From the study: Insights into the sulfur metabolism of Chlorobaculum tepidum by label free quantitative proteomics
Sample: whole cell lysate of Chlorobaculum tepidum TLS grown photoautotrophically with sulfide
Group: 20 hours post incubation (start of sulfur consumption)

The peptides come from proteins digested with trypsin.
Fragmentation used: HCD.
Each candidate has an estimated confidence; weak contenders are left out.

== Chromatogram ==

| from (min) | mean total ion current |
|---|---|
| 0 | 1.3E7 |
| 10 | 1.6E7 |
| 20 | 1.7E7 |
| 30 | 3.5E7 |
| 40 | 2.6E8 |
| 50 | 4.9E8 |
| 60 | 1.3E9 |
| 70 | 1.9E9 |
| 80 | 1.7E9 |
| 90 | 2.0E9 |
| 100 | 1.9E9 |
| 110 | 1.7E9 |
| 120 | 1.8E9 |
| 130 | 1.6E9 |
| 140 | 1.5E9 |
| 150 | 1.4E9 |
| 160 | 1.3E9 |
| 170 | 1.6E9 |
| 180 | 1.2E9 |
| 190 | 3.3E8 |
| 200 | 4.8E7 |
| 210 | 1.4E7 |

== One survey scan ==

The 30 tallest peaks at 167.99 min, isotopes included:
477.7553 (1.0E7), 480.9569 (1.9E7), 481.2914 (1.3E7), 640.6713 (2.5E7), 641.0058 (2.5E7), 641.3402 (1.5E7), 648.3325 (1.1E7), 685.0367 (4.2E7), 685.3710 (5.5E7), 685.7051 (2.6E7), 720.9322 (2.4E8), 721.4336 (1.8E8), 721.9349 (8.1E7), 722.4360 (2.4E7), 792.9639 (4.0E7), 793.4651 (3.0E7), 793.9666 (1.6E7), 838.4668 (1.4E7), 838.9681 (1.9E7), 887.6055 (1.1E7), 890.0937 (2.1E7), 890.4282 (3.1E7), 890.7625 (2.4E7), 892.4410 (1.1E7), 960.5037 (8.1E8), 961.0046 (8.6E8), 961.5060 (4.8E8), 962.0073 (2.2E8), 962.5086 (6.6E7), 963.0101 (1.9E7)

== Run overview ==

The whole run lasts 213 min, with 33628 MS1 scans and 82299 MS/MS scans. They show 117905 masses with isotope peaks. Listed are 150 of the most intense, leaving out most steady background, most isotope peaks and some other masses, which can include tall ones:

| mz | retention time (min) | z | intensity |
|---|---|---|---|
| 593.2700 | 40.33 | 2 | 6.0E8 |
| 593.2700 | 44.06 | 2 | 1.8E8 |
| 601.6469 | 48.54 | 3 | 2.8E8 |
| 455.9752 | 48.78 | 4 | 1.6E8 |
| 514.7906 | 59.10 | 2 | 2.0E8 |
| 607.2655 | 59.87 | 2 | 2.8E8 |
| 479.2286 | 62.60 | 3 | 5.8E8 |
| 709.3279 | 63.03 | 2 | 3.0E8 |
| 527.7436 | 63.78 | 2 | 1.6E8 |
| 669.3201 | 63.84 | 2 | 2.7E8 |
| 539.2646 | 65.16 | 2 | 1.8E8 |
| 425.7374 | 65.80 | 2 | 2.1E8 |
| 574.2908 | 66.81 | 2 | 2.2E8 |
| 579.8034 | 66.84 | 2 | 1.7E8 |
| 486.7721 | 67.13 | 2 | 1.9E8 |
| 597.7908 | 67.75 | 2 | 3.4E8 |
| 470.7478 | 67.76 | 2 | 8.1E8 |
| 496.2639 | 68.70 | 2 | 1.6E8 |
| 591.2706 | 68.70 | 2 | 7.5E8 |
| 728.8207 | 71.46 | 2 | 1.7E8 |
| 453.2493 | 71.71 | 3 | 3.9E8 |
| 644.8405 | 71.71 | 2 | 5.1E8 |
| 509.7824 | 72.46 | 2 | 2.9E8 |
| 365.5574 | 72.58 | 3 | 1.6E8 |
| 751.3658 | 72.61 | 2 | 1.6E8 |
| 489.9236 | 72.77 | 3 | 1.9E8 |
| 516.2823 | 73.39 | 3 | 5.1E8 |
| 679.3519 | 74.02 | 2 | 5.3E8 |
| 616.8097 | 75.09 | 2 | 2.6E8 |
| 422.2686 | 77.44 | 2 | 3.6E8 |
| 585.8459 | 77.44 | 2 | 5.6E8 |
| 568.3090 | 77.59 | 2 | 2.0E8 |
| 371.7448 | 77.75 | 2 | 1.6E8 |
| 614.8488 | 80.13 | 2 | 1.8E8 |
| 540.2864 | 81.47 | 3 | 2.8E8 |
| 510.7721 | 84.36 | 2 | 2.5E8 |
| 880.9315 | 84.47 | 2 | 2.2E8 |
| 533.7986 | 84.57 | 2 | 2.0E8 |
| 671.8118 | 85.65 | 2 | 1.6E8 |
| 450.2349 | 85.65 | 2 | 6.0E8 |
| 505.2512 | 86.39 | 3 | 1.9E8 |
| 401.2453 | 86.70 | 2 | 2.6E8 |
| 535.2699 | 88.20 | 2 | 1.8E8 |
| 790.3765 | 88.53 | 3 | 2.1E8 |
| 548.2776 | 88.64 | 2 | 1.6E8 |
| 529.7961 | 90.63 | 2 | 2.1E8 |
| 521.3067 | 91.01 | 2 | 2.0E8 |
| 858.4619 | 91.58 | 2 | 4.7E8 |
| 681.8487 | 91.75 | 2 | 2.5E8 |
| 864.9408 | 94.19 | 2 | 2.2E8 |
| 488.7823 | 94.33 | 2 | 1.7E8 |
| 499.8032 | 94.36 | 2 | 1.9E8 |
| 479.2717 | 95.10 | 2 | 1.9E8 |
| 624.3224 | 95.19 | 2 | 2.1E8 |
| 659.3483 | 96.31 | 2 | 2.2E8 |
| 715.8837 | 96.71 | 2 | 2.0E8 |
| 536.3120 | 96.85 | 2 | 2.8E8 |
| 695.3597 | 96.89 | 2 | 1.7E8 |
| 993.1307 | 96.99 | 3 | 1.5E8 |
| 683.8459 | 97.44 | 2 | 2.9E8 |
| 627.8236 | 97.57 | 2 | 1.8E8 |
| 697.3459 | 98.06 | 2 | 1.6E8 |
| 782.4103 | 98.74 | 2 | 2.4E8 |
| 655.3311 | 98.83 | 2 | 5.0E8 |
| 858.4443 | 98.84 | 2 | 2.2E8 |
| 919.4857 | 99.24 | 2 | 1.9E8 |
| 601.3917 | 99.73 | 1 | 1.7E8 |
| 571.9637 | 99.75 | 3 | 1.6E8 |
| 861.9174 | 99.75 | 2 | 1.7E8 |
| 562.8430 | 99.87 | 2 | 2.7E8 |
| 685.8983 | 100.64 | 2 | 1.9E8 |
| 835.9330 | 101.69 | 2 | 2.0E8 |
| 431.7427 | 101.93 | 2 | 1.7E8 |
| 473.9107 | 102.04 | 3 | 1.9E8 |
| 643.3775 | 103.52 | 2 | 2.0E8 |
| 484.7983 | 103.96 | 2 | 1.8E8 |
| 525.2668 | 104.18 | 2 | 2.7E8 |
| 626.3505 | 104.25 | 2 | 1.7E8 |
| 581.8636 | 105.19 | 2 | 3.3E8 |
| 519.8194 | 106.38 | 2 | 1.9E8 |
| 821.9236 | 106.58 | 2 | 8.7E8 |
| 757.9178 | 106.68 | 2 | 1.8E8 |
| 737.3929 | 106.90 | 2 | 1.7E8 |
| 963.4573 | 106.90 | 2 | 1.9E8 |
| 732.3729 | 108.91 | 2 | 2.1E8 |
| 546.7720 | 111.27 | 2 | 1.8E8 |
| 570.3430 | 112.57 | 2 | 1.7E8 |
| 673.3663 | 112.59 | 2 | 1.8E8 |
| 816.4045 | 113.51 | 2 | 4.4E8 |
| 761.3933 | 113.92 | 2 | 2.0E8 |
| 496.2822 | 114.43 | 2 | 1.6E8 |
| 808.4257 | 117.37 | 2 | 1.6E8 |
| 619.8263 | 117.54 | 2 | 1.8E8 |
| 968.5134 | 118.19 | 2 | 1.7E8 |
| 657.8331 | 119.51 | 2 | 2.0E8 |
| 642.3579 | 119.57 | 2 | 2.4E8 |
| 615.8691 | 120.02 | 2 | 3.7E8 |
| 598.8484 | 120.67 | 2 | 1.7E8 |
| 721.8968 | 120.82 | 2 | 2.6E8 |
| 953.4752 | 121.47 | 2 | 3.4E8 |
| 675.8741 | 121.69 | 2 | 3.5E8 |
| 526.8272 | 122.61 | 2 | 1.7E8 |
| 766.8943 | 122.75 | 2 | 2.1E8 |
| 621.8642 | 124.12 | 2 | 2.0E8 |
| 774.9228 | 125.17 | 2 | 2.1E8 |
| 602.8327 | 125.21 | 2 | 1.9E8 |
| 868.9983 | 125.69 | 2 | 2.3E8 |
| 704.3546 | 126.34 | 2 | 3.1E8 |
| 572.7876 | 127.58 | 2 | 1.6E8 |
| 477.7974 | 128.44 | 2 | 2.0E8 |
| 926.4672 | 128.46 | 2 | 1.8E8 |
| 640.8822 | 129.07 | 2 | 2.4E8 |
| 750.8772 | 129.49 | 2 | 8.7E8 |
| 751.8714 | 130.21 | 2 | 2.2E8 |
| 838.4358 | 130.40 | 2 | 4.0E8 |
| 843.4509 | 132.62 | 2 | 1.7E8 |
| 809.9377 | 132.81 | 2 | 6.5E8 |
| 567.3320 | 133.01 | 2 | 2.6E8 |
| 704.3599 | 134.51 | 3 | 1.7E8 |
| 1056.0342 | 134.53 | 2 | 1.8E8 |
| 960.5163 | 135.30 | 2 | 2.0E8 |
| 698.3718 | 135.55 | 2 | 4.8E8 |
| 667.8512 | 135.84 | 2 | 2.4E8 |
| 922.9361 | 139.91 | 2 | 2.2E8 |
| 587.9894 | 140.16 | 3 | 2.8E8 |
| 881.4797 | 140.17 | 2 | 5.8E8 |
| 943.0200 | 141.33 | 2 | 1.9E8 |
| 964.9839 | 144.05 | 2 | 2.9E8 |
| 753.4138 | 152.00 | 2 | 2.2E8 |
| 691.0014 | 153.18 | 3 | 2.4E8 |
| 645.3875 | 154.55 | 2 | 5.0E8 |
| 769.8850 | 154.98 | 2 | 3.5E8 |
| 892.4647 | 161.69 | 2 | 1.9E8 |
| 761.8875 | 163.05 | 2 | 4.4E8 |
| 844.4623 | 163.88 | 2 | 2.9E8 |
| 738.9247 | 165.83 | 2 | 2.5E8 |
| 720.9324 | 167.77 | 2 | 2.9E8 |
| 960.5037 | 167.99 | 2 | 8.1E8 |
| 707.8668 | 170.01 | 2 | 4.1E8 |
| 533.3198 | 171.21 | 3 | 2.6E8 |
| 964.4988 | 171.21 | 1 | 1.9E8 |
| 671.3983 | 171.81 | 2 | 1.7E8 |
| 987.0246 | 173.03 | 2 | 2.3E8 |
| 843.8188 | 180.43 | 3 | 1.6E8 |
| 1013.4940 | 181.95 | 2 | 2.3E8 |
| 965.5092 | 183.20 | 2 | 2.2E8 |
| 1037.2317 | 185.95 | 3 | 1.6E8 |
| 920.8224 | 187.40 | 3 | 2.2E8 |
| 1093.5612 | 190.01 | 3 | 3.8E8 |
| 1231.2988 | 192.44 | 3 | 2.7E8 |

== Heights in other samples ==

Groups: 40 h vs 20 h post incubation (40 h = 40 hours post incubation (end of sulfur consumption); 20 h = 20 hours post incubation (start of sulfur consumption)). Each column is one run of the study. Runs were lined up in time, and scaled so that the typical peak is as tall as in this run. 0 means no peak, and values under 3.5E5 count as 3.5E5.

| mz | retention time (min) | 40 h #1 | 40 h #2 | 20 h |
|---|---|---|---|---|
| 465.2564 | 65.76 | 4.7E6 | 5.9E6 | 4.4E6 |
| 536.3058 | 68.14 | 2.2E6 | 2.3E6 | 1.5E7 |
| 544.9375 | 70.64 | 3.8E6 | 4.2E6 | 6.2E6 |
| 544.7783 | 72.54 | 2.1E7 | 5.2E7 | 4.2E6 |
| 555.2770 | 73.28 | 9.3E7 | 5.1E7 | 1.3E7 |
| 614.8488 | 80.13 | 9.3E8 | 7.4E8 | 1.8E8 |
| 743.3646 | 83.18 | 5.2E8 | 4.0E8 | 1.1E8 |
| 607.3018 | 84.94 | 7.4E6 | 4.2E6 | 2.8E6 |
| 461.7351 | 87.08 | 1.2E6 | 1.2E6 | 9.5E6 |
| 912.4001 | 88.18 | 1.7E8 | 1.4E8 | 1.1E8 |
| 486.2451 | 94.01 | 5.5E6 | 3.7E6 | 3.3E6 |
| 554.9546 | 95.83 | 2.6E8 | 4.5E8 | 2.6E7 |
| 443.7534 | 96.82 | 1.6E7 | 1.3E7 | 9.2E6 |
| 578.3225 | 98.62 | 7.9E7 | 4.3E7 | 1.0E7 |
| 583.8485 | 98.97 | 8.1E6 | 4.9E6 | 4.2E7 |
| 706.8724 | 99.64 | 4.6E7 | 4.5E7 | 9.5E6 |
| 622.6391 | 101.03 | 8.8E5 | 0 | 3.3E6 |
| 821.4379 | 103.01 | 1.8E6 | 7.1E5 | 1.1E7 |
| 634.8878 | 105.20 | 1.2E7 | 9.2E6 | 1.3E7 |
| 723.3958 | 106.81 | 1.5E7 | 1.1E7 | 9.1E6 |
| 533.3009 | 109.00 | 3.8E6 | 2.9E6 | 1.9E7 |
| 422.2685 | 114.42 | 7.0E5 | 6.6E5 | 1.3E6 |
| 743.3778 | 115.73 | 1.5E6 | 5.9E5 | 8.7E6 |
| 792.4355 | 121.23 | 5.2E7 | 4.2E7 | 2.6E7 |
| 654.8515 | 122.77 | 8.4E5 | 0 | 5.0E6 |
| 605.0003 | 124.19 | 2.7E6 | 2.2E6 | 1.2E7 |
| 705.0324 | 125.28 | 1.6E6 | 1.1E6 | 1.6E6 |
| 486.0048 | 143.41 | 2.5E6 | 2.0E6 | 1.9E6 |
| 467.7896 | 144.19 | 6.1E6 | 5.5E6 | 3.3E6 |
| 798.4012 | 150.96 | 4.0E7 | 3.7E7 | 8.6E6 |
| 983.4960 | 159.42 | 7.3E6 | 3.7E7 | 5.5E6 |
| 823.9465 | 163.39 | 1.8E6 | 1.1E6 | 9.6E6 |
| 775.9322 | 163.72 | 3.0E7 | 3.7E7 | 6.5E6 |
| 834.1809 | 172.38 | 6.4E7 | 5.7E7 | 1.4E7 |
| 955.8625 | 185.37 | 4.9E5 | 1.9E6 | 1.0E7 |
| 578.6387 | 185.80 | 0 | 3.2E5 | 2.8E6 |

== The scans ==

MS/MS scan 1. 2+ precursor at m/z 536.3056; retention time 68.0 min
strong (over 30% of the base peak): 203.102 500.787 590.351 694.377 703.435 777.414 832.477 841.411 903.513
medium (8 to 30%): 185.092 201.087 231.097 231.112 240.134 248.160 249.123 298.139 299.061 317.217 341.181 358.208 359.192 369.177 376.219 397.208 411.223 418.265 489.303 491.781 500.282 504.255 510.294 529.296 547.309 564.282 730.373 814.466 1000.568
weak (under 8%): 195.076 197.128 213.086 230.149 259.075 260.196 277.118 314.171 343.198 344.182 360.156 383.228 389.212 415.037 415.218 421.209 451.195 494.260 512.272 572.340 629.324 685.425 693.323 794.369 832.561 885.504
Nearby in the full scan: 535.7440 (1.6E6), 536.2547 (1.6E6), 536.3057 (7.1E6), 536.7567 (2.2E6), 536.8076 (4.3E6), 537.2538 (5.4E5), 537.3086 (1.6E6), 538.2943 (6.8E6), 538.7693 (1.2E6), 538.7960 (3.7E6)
Peptide call: APAEITIQTK
Match probability: 99%
Source protein: ATP-dependent RNA helicase DeaD (deaD-1, Q8KET5)
Ion assignments:
ion	m/z
internal-AE	201.087
y2-H2O	230.149
b3	240.134
y2	248.160
internal-PAE	298.139
internal-AEI	314.171
a4	341.181
internal-TIQ	343.198
internal-EIT	344.182
y3-H2O	358.208
y3-NH3	359.192
b4	369.177
y3	376.219
internal-PAEI	411.223
internal-AEIT	415.218
y4	489.303
y9-H2O++	491.781
y9++	500.787
internal-PAEIT	512.272
y5-H2O	572.340
y5	590.351
y6-H2O	685.425
y6	703.435
y7-H2O	814.466
y7	832.477
y8-H2O	885.504
y8	903.513
y9	1000.568
Likely also present: TEM[Oxidation]FETGIK (2+, m/z 536.25): b2 231.097, y2 260.196, y3 317.217, y4 418.265, y5 547.309, y6 694.377, y7 841.411

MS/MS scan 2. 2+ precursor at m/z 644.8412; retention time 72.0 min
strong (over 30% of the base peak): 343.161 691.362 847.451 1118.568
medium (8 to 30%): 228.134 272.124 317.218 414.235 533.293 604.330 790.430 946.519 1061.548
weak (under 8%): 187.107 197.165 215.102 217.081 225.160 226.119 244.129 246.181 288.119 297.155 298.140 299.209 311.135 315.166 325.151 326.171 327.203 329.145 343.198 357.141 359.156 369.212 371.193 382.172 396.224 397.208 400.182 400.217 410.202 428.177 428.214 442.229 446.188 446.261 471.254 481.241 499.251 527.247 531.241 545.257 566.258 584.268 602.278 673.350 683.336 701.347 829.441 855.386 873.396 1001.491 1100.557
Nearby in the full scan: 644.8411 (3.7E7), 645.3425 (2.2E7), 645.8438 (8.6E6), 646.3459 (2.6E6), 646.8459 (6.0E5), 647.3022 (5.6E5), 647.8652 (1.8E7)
Peptide call: AVGDVGVSASEAVK
Match probability: 99%
Source protein: Chlorosome protein C (csmC, Q46367)
Ion assignments:
ion	m/z
internal-VS	187.107
internal-DV	215.102
internal-SE	217.081
internal-GVS-H2O	226.119
b3	228.134
internal-GVS	244.129
y2	246.181
internal-VGD	272.124
internal-ASE	288.119
y3-H2O	299.209
a4	315.166
y3	317.218
b4-H2O	325.151
internal-GDVG	329.145
b4	343.161
internal-VGVS	343.198
internal-ASEA	359.156
internal-VGDV	371.193
a5	414.235
b5	442.229
y4	446.261
a6	471.254
b6-H2O	481.241
b6	499.251
y5	533.293
y6	604.330
y7-H2O	673.350
y7	691.362
y8	790.430
y9-H2O	829.441
y9	847.451
y10	946.519
y11	1061.548
y12-H2O	1100.557
y12	1118.568

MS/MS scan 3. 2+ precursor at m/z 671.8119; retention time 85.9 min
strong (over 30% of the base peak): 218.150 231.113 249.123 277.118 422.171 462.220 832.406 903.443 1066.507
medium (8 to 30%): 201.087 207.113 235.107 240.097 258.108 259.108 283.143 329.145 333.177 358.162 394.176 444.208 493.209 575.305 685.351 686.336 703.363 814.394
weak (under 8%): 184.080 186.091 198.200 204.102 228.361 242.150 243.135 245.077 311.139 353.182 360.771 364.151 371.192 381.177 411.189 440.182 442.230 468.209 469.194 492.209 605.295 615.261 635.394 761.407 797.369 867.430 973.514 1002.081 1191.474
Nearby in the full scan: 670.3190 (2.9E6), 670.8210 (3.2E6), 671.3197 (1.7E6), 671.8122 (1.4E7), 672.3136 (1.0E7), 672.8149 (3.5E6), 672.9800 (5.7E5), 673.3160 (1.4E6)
Peptide call: EFYAEQIEDAK
Match probability: 99%
Source protein: Isocitrate dehydrogenase [NADP] (icd, Q8KFH5)
Ion assignments:
ion	m/z
internal-AE	201.087
internal-YA-CO	207.113
y2	218.150
internal-YA	235.107
internal-EQ-H2O	240.097
internal-QI	242.150
internal-IE	243.135
internal-ED	245.077
a2	249.123
internal-EQ	258.108
b2-H2O	259.108
b2	277.118
internal-FY-CO	283.143
internal-FY	311.139
internal-AEQ	329.145
y3	333.177
internal-EQI-H2O	353.182
internal-IED	358.162
internal-YAE	364.151
internal-EQI	371.192
b3-H2O	422.171
b3	440.182
internal-AEQI	442.230
y4-H2O	444.208
y4	462.220
internal-YAEQ	492.209
b4-H2O	493.209
y5	575.305
y6-H2O	685.351
y6-NH3	686.336
y6	703.363
y7-H2O	814.394
y7	832.406
y8	903.443
y9	1066.507

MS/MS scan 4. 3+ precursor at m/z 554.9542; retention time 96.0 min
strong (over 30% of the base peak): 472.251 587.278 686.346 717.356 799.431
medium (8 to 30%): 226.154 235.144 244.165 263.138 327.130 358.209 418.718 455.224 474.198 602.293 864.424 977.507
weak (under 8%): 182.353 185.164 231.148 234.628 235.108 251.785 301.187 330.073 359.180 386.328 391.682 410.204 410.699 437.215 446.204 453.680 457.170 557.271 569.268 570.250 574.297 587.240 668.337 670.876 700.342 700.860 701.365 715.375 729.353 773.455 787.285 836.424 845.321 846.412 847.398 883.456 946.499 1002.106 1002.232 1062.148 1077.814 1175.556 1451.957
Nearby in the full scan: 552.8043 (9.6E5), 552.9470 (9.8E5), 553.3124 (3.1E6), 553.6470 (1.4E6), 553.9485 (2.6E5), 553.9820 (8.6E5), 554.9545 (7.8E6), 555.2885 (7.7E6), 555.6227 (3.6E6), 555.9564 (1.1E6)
Peptide call: YVKPNDFLVDNGGPK
Match probability: 99%
Source protein: Hemagglutinin-related protein (CT0068, Q8KGA0)
Ion assignments:
ion	m/z
y2-H2O	226.154
a2	235.144
y2	244.165
b2	263.138
y3	301.187
internal-PND	327.130
y4	358.209
b6++	359.180
y5-NH3	455.224
y5	472.251
internal-PNDF	474.198
y6-H2O	569.268
y6-NH3	570.250
y6	587.278
y7-H2O	668.337
y7	686.346
y13++	700.860
y13++ 13C	701.365
b6	717.356
y8	799.431
a7	836.424
b7-H2O	846.412
b7-NH3	847.398
b7	864.424
y9	946.499
b8	977.507

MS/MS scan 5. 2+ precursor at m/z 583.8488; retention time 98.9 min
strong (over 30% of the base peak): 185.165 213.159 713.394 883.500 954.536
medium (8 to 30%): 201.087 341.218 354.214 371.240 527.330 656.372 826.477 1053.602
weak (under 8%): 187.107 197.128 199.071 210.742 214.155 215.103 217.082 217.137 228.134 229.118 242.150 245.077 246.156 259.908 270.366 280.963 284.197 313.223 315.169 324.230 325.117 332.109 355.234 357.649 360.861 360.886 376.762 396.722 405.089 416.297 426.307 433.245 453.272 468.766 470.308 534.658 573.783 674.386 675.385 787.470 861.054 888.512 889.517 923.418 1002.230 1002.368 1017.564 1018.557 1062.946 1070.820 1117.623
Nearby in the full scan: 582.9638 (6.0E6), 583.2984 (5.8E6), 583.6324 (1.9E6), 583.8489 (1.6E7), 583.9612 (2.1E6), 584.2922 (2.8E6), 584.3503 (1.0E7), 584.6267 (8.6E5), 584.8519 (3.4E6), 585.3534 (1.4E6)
Peptide call: IVAGLGEGVPVR
Match probability: 99%
Source protein: Ribosome-binding ATPase YchF (ychF, Q8KFN7)
Ion assignments:
ion	m/z
a2	185.165
internal-VP	197.128
b2	213.159
internal-VAG	228.134
internal-AGL	242.150
b3	284.197
a4	313.223
b4	341.218
y3-NH3	354.214
y3	371.240
y9-H2O++	433.245
y10-H2O++	468.766
y4	470.308
y5	527.330
y6	656.372
y7	713.394
y8	826.477
y9	883.500
y10	954.536
y11	1053.602
Likely also present: AEVDESVETIEELKR (3+, m/z 582.96): b2 201.087, y3 416.297, y5 674.386, y6 787.470, y7 888.512, y8 1017.564

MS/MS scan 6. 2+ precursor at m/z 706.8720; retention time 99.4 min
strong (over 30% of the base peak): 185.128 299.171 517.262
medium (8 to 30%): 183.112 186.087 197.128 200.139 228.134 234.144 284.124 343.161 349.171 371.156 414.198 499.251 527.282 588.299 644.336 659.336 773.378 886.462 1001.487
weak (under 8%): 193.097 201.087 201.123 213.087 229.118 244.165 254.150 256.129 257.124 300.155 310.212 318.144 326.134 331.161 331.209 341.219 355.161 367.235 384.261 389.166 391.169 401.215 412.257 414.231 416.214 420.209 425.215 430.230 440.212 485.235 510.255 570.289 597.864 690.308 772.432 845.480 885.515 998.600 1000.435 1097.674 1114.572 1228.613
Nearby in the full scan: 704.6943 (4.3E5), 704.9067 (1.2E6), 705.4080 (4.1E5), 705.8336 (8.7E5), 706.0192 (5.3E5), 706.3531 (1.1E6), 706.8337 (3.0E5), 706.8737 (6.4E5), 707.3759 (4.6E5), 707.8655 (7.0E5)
Peptide call: ALNIDLNAAPADSK
Match probability: 99%
Source protein: CRISPR-associated protein, TM1801 family (CT1132, Q8KDC2)
Ion assignments:
ion	m/z
b2	185.128
internal-NA	186.087
internal-LN-CO	200.139
internal-ID-CO	201.123
internal-LN	228.134
internal-ID	229.118
y2	234.144
internal-NAA	257.124
internal-PAD	284.124
b3	299.171
y3-H2O	331.161
internal-LNI	341.219
internal-NID	343.161
y3	349.171
internal-APAD	355.161
internal-PADS	371.156
a4	384.261
b4	412.257
internal-DLNA	414.198
y4	420.209
y5-H2O	499.251
b5-NH3	510.255
y5	517.262
b5	527.282
y6-H2O	570.289
y6	588.299
y7	659.336
y8	773.378
y9	886.462
y10	1001.487
y11	1114.572
y12	1228.613

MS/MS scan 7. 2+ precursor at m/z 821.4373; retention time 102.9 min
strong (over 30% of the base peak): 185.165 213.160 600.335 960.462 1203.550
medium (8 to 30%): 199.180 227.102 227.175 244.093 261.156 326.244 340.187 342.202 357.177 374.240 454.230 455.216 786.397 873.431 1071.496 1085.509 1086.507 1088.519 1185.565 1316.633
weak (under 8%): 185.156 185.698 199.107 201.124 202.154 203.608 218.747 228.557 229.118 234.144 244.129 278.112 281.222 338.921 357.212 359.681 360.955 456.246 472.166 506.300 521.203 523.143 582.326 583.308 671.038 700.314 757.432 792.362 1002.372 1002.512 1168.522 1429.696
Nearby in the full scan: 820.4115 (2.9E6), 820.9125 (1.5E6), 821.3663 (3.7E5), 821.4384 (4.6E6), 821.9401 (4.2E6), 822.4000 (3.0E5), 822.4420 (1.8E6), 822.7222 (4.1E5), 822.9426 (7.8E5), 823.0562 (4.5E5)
Peptide call: LVIIDQSSGEPELNK
Match probability: 99%
Source protein: Helicase HerA central domain-containing protein (CT1915, Q8KB74)
Ion assignments:
ion	m/z
a2	185.165
internal-EP-CO	199.107
internal-II-CO	199.180
internal-ID-CO	201.124
b2	213.160
internal-EP	227.102
internal-II	227.175
internal-ID	229.118
internal-DQ	244.093
y2-NH3	244.129
y2	261.156
b3	326.244
internal-PEL	340.187
internal-IID	342.202
internal-IDQ	357.177
y3-NH3	357.212
y3	374.240
internal-PELN	454.230
y5-H2O	582.326
y5-NH3	583.308
y5	600.335
y7	786.397
y8	873.431
y9	960.462
y10-NH3	1071.496
y10	1088.519
y11	1203.550
y12	1316.633

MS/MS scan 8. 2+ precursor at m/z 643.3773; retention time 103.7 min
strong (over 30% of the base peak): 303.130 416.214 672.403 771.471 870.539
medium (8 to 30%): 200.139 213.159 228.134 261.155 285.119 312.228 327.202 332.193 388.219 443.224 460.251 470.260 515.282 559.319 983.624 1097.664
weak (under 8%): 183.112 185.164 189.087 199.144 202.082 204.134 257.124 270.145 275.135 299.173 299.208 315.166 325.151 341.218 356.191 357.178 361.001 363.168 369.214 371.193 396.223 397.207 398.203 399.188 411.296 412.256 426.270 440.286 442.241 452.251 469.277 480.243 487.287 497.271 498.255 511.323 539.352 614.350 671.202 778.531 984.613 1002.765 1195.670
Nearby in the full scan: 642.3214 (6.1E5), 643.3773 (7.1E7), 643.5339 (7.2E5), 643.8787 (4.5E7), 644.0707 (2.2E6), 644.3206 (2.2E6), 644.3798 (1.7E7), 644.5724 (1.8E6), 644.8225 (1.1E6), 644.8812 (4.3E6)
Peptide call: TSNLVVIVQAGGK
Match probability: 99%
Source protein: Sulfur oxidation protein SoxY (soxY, Q8KDM9)
Ion assignments:
ion	m/z
internal-LV-CO	185.164
b2	189.087
internal-VV	199.144
internal-NL-CO	200.139
internal-SN	202.082
y2	204.134
internal-LV	213.159
internal-NL	228.134
internal-QAG	257.124
y3	261.155
a3	275.135
b3-H2O	285.119
internal-VQA	299.173
b3	303.130
internal-LVV	312.228
y4-NH3	315.166
internal-NLV	327.202
y4	332.193
internal-IVQ	341.218
internal-VQAG	356.191
a4	388.219
b4-H2O	398.203
b4-NH3	399.188
internal-VVIV	411.296
internal-IVQA	412.256
b4	416.214
internal-NLVV	426.270
internal-VIVQ	440.286
y5-NH3	443.224
y5	460.251
a5	487.287
b5-H2O	497.271
b5-NH3	498.255
b5	515.282
y6	559.319
b6	614.350
y7	672.403
y8	771.471
y9	870.539
y10	983.624
y11	1097.664

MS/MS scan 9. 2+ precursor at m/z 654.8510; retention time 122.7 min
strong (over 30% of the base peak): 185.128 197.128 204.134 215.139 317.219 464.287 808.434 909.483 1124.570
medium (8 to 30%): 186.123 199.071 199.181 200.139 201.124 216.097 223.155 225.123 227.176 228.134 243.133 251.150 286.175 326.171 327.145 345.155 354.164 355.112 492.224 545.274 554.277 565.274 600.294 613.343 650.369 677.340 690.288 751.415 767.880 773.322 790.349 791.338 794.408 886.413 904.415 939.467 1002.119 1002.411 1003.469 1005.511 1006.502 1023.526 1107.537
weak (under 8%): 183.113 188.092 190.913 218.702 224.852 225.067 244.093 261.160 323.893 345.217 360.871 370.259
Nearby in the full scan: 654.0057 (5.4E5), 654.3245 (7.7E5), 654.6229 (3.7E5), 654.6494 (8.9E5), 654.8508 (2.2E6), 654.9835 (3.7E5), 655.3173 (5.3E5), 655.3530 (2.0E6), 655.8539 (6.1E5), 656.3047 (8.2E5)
Peptide call: ALTNTGTWFIGK
Match probability: 99%
Source protein: Helicase HerA central domain-containing protein (CT1094, Q8KDF6)
Ion assignments:
ion	m/z
b2	185.128
y2-H2O	186.123
internal-LT-H2O	197.128
y2	204.134
internal-LT	215.139
internal-TN	216.097
internal-FI	261.160
b3	286.175
y3	317.219
internal-GTW-H2O	327.145
internal-GTW	345.155
y4	464.287
internal-GTWF	492.224
y10-NH3++	554.277
y5	650.369
y6	751.415
y7	808.434
y8	909.483
y9-H2O	1005.511
y9-NH3	1006.502
y9	1023.526
y10-NH3	1107.537
y10	1124.570

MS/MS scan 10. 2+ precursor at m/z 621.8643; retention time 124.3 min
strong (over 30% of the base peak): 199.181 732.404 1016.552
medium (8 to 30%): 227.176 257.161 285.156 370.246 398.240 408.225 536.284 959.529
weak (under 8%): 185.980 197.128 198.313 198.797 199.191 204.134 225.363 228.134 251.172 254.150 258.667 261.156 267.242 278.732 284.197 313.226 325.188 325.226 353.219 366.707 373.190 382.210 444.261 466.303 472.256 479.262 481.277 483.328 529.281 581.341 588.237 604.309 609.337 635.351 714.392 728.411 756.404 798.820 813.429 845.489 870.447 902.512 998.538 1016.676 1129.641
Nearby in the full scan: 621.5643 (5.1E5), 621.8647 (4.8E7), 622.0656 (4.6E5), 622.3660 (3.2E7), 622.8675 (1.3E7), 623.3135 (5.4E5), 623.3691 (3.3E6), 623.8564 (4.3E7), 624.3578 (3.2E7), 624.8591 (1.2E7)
Peptide call: IIGGGLPVGAFGGK
Match probability: 99%
Source protein: Glutamate-1-semialdehyde 2,1-aminomutase (hemL, Q8KAQ7)
Ion assignments:
ion	m/z
internal-PV	197.128
a2	199.181
y2	204.134
b2	227.176
internal-IGG	228.134
internal-PVG	254.150
y3	261.156
b3	284.197
internal-IGGG	285.156
internal-GGLP	325.188
y8++	366.707
a5	370.246
b5	398.240
y4	408.225
internal-PVGAF	472.256
y5	479.262
internal-PVGAFG	529.281
y6	536.284
y7	635.351
y8	732.404
y9	845.489
y10	902.512
y11	959.529
y12	1016.552
y13	1129.641

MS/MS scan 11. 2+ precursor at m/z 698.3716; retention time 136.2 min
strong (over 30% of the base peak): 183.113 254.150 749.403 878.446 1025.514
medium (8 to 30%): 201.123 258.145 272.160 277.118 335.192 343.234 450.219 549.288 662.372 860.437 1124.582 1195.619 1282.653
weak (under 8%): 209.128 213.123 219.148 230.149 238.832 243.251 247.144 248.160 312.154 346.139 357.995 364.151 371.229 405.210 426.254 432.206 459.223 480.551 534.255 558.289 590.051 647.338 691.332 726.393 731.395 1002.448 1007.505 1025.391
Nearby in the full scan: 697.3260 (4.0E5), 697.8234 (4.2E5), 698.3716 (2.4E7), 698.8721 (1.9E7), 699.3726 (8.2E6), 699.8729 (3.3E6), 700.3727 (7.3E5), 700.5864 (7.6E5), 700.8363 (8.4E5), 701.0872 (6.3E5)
Peptide call: ISAVFESIVDSTK
Match probability: 99%
Source protein: Bacteriochlorophyll a protein (fmoA, Q46393)
Ion assignments:
ion	m/z
b2-H2O	183.113
b2	201.123
internal-VF-CO	219.148
y2-H2O	230.149
internal-VF	247.144
y2	248.160
b3-H2O	254.150
internal-SAV	258.145
b3	272.160
internal-FE	277.118
y3	335.192
a4	343.234
internal-FES-H2O	346.139
internal-FES	364.151
b4	371.229
internal-SAVF	405.210
y4-H2O	432.206
y4	450.219
y5	549.288
b6	647.338
y6	662.372
y7-H2O	731.395
y7	749.403
y8-H2O	860.437
y8	878.446
y9-H2O	1007.505
y9	1025.514
y10	1124.582
y11	1195.619
y12	1282.653

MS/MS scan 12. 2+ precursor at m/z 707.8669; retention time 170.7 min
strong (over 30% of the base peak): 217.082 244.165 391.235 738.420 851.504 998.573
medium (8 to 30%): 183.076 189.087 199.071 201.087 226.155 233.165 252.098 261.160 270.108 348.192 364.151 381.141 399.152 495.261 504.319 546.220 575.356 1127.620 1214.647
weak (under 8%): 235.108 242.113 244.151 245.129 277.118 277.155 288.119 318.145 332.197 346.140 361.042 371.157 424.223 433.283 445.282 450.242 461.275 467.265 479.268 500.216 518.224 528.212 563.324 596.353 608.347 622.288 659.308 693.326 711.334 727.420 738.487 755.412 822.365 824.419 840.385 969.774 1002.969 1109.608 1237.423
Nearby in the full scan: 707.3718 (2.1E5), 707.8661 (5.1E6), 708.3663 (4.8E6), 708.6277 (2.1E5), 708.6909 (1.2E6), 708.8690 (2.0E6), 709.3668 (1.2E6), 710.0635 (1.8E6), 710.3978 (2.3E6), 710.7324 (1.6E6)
Peptide call: EASEFLYALFPK
Match probability: 99%
Source protein: Sulfite reductase, dissimilatory-type, gamma subunit (dsrC-1, Q8K5F4)
Ion assignments:
ion	m/z
b2-H2O	183.076
internal-SE-CO	189.087
internal-SE-H2O	199.071
b2	201.087
internal-SE	217.082
y2-H2O	226.155
internal-FL-CO	233.165
internal-YA	235.108
y2	244.165
internal-FP	245.129
internal-FL	261.160
b3-H2O	270.108
internal-EF	277.118
internal-LY	277.155
b3	288.119
internal-ALF	332.197
internal-SEF-H2O	346.140
internal-LYA	348.192
internal-SEF	364.151
y3	391.235
b4-H2O	399.152
internal-FLY	424.223
internal-LYAL	461.275
internal-FLYA	495.261
y4	504.319
b5-H2O	546.220
y5	575.356
b6-H2O	659.308
y6	738.420
b7-H2O	822.365
b7	840.385
y7	851.504
y8	998.573
y9-H2O	1109.608
y9	1127.620
y10	1214.647

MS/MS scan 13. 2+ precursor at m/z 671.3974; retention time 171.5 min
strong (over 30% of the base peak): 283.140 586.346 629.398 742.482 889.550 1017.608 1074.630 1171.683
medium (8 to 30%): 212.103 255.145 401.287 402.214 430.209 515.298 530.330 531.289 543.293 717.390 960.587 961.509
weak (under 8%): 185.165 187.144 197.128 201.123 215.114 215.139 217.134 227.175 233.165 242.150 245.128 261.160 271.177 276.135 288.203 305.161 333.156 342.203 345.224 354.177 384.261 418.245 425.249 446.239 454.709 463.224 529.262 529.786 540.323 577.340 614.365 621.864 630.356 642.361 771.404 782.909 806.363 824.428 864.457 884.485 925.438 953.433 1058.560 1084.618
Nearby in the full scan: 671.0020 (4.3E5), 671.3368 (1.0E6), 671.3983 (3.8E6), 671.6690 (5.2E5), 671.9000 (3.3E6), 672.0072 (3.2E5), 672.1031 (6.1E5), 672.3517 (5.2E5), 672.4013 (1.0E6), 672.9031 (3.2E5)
Peptide call: VAPGGAFLVEILR
Match probability: 99%
Source protein: Cytochrome bc complex cytochrome b subunit (petB, Q9F721)
Ion assignments:
ion	m/z
internal-PGG	212.103
internal-IL	227.175
internal-FL-CO	233.165
internal-FL	261.160
y2-NH3	271.177
internal-GAF	276.135
internal-APGG	283.140
y2	288.203
internal-GGAF	333.156
internal-LVE	342.203
y3-NH3	384.261
y3	401.287
internal-PGGAF	430.209
y4	530.330
internal-PGGAFL	543.293
y11-H2O++	577.340
y11++	586.346
y12++	621.864
y5	629.398
y6	742.482
y7	889.550
y8	960.587
y9	1017.608
y10	1074.630
y11	1171.683
Likely also present: FMLHYNFPPFSVGEIGR (3+, m/z 671.00): y3 345.224, b4 529.262, y5 531.289, y6 630.356, y7 717.390, b6 806.363, y8 864.457, b7 953.433, y9 961.509, y10 1058.560

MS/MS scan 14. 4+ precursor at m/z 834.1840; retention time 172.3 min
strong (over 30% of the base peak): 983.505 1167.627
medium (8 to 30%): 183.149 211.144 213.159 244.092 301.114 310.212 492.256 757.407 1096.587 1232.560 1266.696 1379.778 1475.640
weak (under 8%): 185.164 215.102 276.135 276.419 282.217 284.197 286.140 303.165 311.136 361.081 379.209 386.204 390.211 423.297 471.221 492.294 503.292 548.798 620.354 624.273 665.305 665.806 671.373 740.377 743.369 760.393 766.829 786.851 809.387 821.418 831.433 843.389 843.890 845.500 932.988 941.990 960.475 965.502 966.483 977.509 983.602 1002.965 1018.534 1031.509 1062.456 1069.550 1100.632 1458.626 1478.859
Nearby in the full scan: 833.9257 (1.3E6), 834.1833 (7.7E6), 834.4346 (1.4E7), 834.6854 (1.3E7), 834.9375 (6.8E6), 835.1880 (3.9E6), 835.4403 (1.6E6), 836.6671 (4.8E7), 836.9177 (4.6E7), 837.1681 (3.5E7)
Peptide call: AVDQGINEYHSSSSGLPLVLVALPEHQGLFR
Match probability: 90%
Source protein: Uncharacterized protein (CT2147, Q8KAK9)
Ion assignments:
ion	m/z
internal-LP-CO	183.149
internal-LV-CO	185.164
internal-LP	211.144
internal-LV	213.159
internal-VD	215.102
internal-DQ	244.092
internal-LVA	284.197
b3	286.140
internal-DQG	301.114
internal-PLV	310.212
y6++	379.209
internal-LPLV	423.297
b5	471.221
y8++	492.256
y4	492.294
y9++	548.798
y5	620.354
y6-NH3	740.377
y6	757.407
b15++	766.829
b8-H2O	809.387
y8-H2O	965.502
y8-NH3	966.483
y8	983.505
y9	1096.587
y10	1167.627
y11	1266.696
y12	1379.778
b14-NH3	1458.626
b14	1475.640
y13	1478.859

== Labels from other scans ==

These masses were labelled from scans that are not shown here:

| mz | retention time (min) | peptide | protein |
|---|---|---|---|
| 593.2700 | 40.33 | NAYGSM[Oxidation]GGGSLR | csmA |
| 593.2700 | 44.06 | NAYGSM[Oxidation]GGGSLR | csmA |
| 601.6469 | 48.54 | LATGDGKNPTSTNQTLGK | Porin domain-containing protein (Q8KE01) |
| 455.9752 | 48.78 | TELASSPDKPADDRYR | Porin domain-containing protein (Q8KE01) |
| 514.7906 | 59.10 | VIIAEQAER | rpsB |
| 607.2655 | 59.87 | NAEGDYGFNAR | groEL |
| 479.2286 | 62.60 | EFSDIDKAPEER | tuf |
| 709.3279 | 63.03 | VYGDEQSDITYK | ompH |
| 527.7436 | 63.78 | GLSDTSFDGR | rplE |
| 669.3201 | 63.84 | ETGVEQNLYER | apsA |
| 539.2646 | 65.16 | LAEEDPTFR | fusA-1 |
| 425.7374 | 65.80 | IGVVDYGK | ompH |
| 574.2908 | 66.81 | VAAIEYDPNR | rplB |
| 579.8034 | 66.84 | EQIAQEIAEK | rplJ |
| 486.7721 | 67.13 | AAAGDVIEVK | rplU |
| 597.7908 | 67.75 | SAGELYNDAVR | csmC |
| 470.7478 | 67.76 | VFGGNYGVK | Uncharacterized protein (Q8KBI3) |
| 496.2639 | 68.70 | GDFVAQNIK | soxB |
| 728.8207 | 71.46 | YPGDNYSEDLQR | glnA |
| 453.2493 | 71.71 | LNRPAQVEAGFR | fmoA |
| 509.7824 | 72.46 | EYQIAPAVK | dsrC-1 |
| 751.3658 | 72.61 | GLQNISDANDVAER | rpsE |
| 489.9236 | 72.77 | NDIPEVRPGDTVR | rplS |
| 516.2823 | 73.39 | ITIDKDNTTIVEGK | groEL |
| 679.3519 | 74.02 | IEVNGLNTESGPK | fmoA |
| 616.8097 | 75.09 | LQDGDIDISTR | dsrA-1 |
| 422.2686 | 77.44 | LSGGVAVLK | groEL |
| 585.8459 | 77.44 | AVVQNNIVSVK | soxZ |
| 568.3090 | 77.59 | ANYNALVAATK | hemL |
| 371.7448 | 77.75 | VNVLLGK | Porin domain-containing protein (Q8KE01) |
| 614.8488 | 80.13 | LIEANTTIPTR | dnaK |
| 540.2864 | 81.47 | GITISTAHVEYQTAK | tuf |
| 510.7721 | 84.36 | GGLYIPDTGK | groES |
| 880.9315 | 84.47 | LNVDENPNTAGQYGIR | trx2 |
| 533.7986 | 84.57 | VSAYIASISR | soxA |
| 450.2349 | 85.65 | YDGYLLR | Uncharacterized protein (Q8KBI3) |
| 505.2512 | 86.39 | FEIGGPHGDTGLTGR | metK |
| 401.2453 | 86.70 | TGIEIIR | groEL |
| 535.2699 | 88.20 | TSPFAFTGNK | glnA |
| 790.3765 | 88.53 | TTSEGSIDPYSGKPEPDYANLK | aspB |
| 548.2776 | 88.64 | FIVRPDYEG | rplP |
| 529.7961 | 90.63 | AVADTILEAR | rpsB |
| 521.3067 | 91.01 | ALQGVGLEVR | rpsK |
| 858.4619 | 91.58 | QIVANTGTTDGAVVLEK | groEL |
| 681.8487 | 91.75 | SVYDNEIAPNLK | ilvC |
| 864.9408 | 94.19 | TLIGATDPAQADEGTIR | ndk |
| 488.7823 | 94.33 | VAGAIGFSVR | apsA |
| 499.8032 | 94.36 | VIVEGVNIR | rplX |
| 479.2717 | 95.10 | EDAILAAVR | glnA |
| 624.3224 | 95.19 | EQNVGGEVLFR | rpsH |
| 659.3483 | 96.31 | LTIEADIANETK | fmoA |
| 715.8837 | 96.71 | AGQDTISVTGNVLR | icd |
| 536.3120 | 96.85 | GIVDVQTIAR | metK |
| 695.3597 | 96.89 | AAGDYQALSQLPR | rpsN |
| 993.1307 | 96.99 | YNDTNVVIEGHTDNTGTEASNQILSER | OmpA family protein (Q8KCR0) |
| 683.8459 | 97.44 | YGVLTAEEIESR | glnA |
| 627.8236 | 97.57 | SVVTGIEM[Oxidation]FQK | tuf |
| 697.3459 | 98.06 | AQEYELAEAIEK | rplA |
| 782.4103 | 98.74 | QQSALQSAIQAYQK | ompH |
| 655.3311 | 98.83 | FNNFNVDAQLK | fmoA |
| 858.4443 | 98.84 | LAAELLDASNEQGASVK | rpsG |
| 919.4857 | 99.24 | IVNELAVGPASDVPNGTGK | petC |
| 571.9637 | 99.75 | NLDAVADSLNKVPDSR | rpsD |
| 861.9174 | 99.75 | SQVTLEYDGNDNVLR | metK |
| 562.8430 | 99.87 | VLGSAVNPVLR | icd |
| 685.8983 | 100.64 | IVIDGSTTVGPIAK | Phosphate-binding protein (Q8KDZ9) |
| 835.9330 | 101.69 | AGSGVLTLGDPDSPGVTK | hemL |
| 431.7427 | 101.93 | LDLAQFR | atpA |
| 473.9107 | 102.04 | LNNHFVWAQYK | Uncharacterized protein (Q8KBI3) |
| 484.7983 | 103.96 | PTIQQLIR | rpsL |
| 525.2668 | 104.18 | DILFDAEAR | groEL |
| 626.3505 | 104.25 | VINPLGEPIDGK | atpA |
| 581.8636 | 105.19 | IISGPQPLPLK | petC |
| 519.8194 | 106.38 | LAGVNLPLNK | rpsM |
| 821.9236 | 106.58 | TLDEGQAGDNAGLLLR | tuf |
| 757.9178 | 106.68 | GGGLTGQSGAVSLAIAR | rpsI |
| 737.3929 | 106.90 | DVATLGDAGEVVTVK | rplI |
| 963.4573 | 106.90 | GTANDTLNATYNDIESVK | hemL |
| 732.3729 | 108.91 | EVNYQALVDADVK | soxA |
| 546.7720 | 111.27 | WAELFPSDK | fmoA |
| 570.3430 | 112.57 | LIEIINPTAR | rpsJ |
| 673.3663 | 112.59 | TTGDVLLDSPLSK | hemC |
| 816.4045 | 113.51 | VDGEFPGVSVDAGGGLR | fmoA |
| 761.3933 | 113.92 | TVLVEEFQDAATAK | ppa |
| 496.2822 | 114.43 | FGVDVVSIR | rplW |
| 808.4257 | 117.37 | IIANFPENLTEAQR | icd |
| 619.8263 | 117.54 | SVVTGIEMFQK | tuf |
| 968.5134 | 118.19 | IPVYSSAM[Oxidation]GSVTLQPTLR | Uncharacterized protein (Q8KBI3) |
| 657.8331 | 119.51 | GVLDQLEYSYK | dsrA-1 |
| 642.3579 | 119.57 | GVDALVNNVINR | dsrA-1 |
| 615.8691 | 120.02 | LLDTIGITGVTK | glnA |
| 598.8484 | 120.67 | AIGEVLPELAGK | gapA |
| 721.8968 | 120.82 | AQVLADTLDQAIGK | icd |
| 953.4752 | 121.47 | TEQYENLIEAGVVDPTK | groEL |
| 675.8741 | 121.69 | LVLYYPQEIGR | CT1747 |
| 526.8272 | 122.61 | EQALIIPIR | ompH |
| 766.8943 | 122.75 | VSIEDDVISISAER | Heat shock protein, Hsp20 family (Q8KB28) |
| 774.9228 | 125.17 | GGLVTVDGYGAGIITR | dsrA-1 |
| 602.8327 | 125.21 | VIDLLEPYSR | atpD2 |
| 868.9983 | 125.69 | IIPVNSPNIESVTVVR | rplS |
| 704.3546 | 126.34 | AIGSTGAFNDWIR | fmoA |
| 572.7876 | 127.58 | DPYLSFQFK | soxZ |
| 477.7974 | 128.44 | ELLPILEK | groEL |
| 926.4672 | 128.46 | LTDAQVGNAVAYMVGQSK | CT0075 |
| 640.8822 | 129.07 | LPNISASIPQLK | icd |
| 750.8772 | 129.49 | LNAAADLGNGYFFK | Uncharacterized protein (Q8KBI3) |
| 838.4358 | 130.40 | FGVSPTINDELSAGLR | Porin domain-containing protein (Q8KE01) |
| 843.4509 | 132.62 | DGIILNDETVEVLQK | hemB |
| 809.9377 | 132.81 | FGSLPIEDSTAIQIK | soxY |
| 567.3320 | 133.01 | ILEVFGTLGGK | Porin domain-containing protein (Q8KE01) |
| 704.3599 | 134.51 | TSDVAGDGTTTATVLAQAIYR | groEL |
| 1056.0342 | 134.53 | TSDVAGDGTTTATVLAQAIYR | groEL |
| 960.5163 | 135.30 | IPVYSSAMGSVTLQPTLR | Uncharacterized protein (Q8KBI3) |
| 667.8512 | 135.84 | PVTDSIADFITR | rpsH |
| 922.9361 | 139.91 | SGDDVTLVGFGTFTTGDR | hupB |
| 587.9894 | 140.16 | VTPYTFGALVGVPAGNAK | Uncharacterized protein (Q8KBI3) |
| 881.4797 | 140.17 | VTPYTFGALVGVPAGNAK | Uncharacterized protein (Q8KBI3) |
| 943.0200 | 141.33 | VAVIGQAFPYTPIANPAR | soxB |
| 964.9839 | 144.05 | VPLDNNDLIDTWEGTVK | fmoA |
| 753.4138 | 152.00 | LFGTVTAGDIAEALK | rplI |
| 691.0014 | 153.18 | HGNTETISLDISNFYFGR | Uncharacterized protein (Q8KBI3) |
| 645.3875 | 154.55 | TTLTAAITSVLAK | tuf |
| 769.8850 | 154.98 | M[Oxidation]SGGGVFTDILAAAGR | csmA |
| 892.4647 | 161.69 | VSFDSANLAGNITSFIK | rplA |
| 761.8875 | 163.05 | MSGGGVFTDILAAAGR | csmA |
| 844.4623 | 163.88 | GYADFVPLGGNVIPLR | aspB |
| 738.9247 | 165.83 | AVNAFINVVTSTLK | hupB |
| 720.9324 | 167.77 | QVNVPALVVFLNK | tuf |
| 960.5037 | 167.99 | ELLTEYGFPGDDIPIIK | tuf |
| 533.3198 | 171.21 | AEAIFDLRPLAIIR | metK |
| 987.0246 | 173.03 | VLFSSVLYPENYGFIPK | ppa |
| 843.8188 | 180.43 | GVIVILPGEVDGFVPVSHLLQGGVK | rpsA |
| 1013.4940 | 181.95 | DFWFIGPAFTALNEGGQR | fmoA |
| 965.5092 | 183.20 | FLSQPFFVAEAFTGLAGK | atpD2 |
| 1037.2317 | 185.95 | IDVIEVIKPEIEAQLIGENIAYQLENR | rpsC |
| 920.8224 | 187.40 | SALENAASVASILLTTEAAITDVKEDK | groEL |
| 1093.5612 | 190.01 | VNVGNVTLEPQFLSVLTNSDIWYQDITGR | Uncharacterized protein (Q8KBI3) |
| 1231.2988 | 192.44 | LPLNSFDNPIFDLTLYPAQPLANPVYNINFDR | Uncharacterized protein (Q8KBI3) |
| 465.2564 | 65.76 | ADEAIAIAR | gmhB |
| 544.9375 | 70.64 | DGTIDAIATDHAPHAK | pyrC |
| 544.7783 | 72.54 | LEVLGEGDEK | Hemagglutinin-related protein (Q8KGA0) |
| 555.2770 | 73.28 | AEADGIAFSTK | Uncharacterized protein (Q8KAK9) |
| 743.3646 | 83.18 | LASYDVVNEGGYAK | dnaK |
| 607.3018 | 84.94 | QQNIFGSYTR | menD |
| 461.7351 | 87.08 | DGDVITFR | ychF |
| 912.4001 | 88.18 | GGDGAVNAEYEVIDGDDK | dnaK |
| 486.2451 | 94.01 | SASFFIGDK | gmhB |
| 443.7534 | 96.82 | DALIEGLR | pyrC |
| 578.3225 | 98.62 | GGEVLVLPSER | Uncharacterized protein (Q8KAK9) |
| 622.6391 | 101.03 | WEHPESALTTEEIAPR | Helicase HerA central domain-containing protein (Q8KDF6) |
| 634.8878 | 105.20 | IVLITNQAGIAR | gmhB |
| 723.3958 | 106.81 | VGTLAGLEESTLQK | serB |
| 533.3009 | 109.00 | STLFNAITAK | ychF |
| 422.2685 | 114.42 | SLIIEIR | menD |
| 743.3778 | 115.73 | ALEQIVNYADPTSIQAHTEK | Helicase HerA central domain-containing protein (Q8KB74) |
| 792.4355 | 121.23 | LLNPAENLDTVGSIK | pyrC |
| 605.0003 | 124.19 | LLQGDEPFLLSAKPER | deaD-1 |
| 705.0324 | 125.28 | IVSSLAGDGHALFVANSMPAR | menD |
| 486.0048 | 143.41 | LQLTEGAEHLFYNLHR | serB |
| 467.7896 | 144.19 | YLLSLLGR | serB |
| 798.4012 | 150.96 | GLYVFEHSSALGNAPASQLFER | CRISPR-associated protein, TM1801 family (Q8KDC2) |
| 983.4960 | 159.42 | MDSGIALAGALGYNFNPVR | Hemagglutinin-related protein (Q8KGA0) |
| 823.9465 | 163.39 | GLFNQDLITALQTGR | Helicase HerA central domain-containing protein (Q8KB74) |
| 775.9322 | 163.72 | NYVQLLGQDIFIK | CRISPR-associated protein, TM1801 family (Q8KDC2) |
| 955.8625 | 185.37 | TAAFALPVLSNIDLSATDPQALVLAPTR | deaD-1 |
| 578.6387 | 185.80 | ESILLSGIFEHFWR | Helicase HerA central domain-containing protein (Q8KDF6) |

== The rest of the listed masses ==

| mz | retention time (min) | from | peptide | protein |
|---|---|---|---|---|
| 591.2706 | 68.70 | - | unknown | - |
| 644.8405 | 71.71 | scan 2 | AVGDVGVSASEAVK | csmC |
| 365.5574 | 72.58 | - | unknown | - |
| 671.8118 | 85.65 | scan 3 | EFYAEQIEDAK | icd |
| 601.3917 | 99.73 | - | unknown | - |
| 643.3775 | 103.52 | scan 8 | TSNLVVIVQAGGK | soxY |
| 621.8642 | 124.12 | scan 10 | IIGGGLPVGAFGGK | hemL |
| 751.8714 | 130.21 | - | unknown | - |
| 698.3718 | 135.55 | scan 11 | ISAVFESIVDSTK | fmoA |
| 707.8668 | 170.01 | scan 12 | EASEFLYALFPK | dsrC-1 |
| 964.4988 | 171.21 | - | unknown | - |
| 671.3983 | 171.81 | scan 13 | VAPGGAFLVEILR | petB |
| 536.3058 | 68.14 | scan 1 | APAEITIQTK | deaD-1 |
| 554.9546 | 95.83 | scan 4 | YVKPNDFLVDNGGPK | Hemagglutinin-related protein (Q8KGA0) |
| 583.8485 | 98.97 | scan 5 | IVAGLGEGVPVR | ychF |
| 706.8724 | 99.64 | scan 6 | ALNIDLNAAPADSK | CRISPR-associated protein, TM1801 family (Q8KDC2) |
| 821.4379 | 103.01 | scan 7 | LVIIDQSSGEPELNK | Helicase HerA central domain-containing protein (Q8KB74) |
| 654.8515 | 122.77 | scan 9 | ALTNTGTWFIGK | Helicase HerA central domain-containing protein (Q8KDF6) |
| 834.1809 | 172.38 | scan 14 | AVDQGINEYHSSSSGLPLVLVALPEHQGLFR | Uncharacterized protein (Q8KAK9) |

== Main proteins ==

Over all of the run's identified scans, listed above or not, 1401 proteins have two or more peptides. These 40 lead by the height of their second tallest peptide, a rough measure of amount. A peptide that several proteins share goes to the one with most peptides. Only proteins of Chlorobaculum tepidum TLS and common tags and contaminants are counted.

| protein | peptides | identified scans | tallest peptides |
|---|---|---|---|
| Uncharacterized protein (CT1804, Q8KBI3) | 60 | 529 | 8.7E8 8.1E8 6.0E8 |
| Elongation factor Tu (tuf, Q8KAH0) | 58 | 418 | 8.7E8 8.1E8 5.8E8 |
| Bacteriochlorophyll a protein (fmoA, Q46393) | 59 | 364 | 5.3E8 5.0E8 4.8E8 |
| Chaperonin GroEL (groEL, Q8KF02) | 86 | 562 | 5.1E8 4.7E8 3.6E8 |
| Bacteriochlorophyll c-binding protein (csmA, P0A314) | 13 | 231 | 6.0E8 4.4E8 4.3E7 |
| Chlorosome protein C (csmC, Q46367) | 6 | 30 | 5.1E8 3.4E8 7.5E7 |
| Glutamine synthetase (glnA, Q8KCK4) | 69 | 399 | 3.7E8 2.9E8 1.9E8 |
| Sulfite reductase, dissimilatory-type, gamma subunit (dsrC-1, Q8K5F4) | 11 | 70 | 4.1E8 2.9E8 1.0E8 |
| Porin domain-containing protein (CT0893, Q8KE01) | 47 | 171 | 4.0E8 2.8E8 2.6E8 |
| Isocitrate dehydrogenase [NADP] (icd, Q8KFH5) | 68 | 455 | 2.7E8 2.6E8 2.4E8 |
| S-adenosylmethionine synthase (metK, Q8KEG7) | 53 | 141 | 2.8E8 2.6E8 1.9E8 |
| Sulfite reductase, dissimilatory-type, alpha subunit (dsrA-1, Q8K5E9) | 32 | 181 | 2.6E8 2.4E8 2.1E8 |
| Outer membrane protein OmpH (ompH, Q8KFR8) | 14 | 114 | 3.0E8 2.4E8 2.1E8 |
| DNA-binding protein HU-beta (hupB, Q8KG10) | 11 | 21 | 2.5E8 2.2E8 5.6E6 |
| Adenylylsulfate reductase, beta subunit (aspB, Q8KE28) | 13 | 64 | 2.9E8 2.1E8 4.4E7 |
| Small ribosomal subunit protein uS8 (rpsH, P59031) | 7 | 24 | 2.4E8 2.1E8 1.1E8 |
| Glutamate-1-semialdehyde 2,1-aminomutase (hemL, Q8KAQ7) | 36 | 273 | 2.0E8 2.0E8 2.0E8 |
| Small ribosomal subunit protein uS2 (rpsB, Q8KBK6) | 26 | 184 | 2.1E8 2.0E8 5.5E7 |
| L-cysteine S-thiosulfotransferase subunit SoxA (soxA, Q8KDM7) | 31 | 166 | 2.1E8 2.0E8 1.2E8 |
| inorganic diphosphatase (ppa, Q8KE67) | 10 | 62 | 2.3E8 2.0E8 3.9E7 |
| Sulfur oxidation protein SoxY (soxY, Q8KDM9) | 7 | 40 | 6.5E8 2.0E8 1.1E8 |
| ATP synthase subunit beta 2 (atpD2, Q8KAC9) | 57 | 295 | 2.2E8 1.9E8 1.9E8 |
| Cytochrome b6-f complex iron-sulfur subunit (petC, Q9F722) | 14 | 79 | 3.3E8 1.9E8 6.8E7 |
| Large ribosomal subunit protein bL19 (rplS, Q8KD91) | 9 | 39 | 2.3E8 1.9E8 1.1E8 |
| Adenylylsulfate reductase, alpha subunit (apsA, Q8KE27) | 52 | 336 | 2.7E8 1.7E8 1.4E8 |
| ATP synthase subunit alpha (atpA, Q8KAW8) | 46 | 190 | 1.7E8 1.7E8 1.5E8 |
| Large ribosomal subunit protein bL9 (rplI, Q8KAM4) | 13 | 40 | 2.2E8 1.7E8 5.1E7 |
| Sulfur oxidation protein SoxB (soxB, Q8KDM5) | 60 | 257 | 1.9E8 1.6E8 1.4E8 |
| Sulfur oxidation protein SoxZ (soxZ, Q8KDM8) | 15 | 124 | 5.6E8 1.6E8 1.2E8 |
| Large ribosomal subunit protein uL1 (rplA, Q8KG18) | 12 | 57 | 1.9E8 1.6E8 1.5E8 |
| Elongation factor G (fusA-1, Q8KAG9) | 61 | 320 | 1.8E8 1.5E8 1.3E8 |
| Large ribosomal subunit protein uL5 (rplE, Q8KAI4) | 21 | 163 | 1.6E8 1.5E8 1.2E8 |
| Delta-aminolevulinic acid dehydratase (hemB, Q8KCJ0) | 25 | 142 | 1.7E8 1.5E8 1.3E8 |
| Glyceraldehyde-3-phosphate dehydrogenase (gapA, Q8KCE2) | 23 | 125 | 1.7E8 1.5E8 1.1E8 |
| Large ribosomal subunit protein uL2 (rplB, Q8KAH5) | 29 | 94 | 2.2E8 1.5E8 1.4E8 |
| Small ribosomal subunit protein uS4 (rpsD, P59129) | 24 | 67 | 1.6E8 1.5E8 1.2E8 |
| Large ribosomal subunit protein uL15 (rplO, Q8KAJ0) | 10 | 58 | 1.5E8 1.5E8 1.4E8 |
| Small ribosomal subunit protein uS9 (rpsI, Q8KBK5) | 14 | 48 | 1.8E8 1.5E8 8.2E7 |
| Small ribosomal subunit protein uS11 (rpsK, Q8KAJ6) | 12 | 43 | 2.0E8 1.5E8 1.1E8 |
| Small ribosomal subunit protein uS13 (rpsM, Q8KAJ5) | 12 | 23 | 1.9E8 1.5E8 1.3E8 |

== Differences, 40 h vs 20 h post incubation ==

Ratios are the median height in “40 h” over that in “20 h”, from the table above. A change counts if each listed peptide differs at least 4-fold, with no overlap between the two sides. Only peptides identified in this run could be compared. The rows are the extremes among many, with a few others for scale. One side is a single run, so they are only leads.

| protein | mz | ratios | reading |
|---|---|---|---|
| Hemagglutinin-related protein (CT0068, Q8KGA0) | 554.9546, 983.4960, 544.7783 | 14, 4.03, 8.7 | more in 40 h |
| Uncharacterized protein (CT2147, Q8KAK9) | 834.1809, 555.2770, 578.3225 | 4.3, 5.5, 6.1 | more in 40 h |
| CRISPR-associated protein, TM1801 family (CT1132, Q8KDC2) | 706.8724, 798.4012, 775.9322 | 4.8, 4.5, 5.2 | more in 40 h |
| Chaperone protein DnaK (dnaK, Q8KEP3) | 614.8488, 743.3646, 912.4001 | 4.6, 4.2, 1.4 | not clearly different |
| Dihydroorotase (pyrC, Q8KDK5) | 792.4355, 443.7534, 544.9375 | 1.8, 1.6, 0.65 | not clearly different |
| Phosphoserine phosphatase (serB, Q8KFZ7) | 723.3958, 467.7896, 486.0048 | 1.4, 1.8, 1.2 | not clearly different |
| D-glycero-D-manno-heptose-1,7-bisphosphate 7-phosphatase (gmhB, Q8KAY7) | 634.8878, 465.2564, 486.2451 | 0.82, 1.2, 1.4 | not clearly different |
| 2-succinyl-5-enolpyruvyl-6-hydroxy-3-cyclohexene-1-carboxylate synthase (menD, Q8KBE8) | 607.3018, 705.0324, 422.2685 | 2.1, 0.84, 0.52 | not clearly different |
| Ribosome-binding ATPase YchF (ychF, Q8KFN7) | 583.8485, 533.3009, 461.7351 | 0.15, 0.18, 0.13 | less in 40 h |
| ATP-dependent RNA helicase DeaD (deaD-1, Q8KET5) | 536.3058, 605.0003, 955.8625 | 0.15, 0.2, 0.12 | less in 40 h |
| Helicase HerA central domain-containing protein (CT1094, Q8KDF6) | 654.8515, 622.6391, 578.6387 | 0.12, 0.19, under 0.12 | less in 40 h |
| Helicase HerA central domain-containing protein (CT1915, Q8KB74) | 821.4379, 823.9465, 743.3778 | 0.11, 0.15, 0.12 | less in 40 h |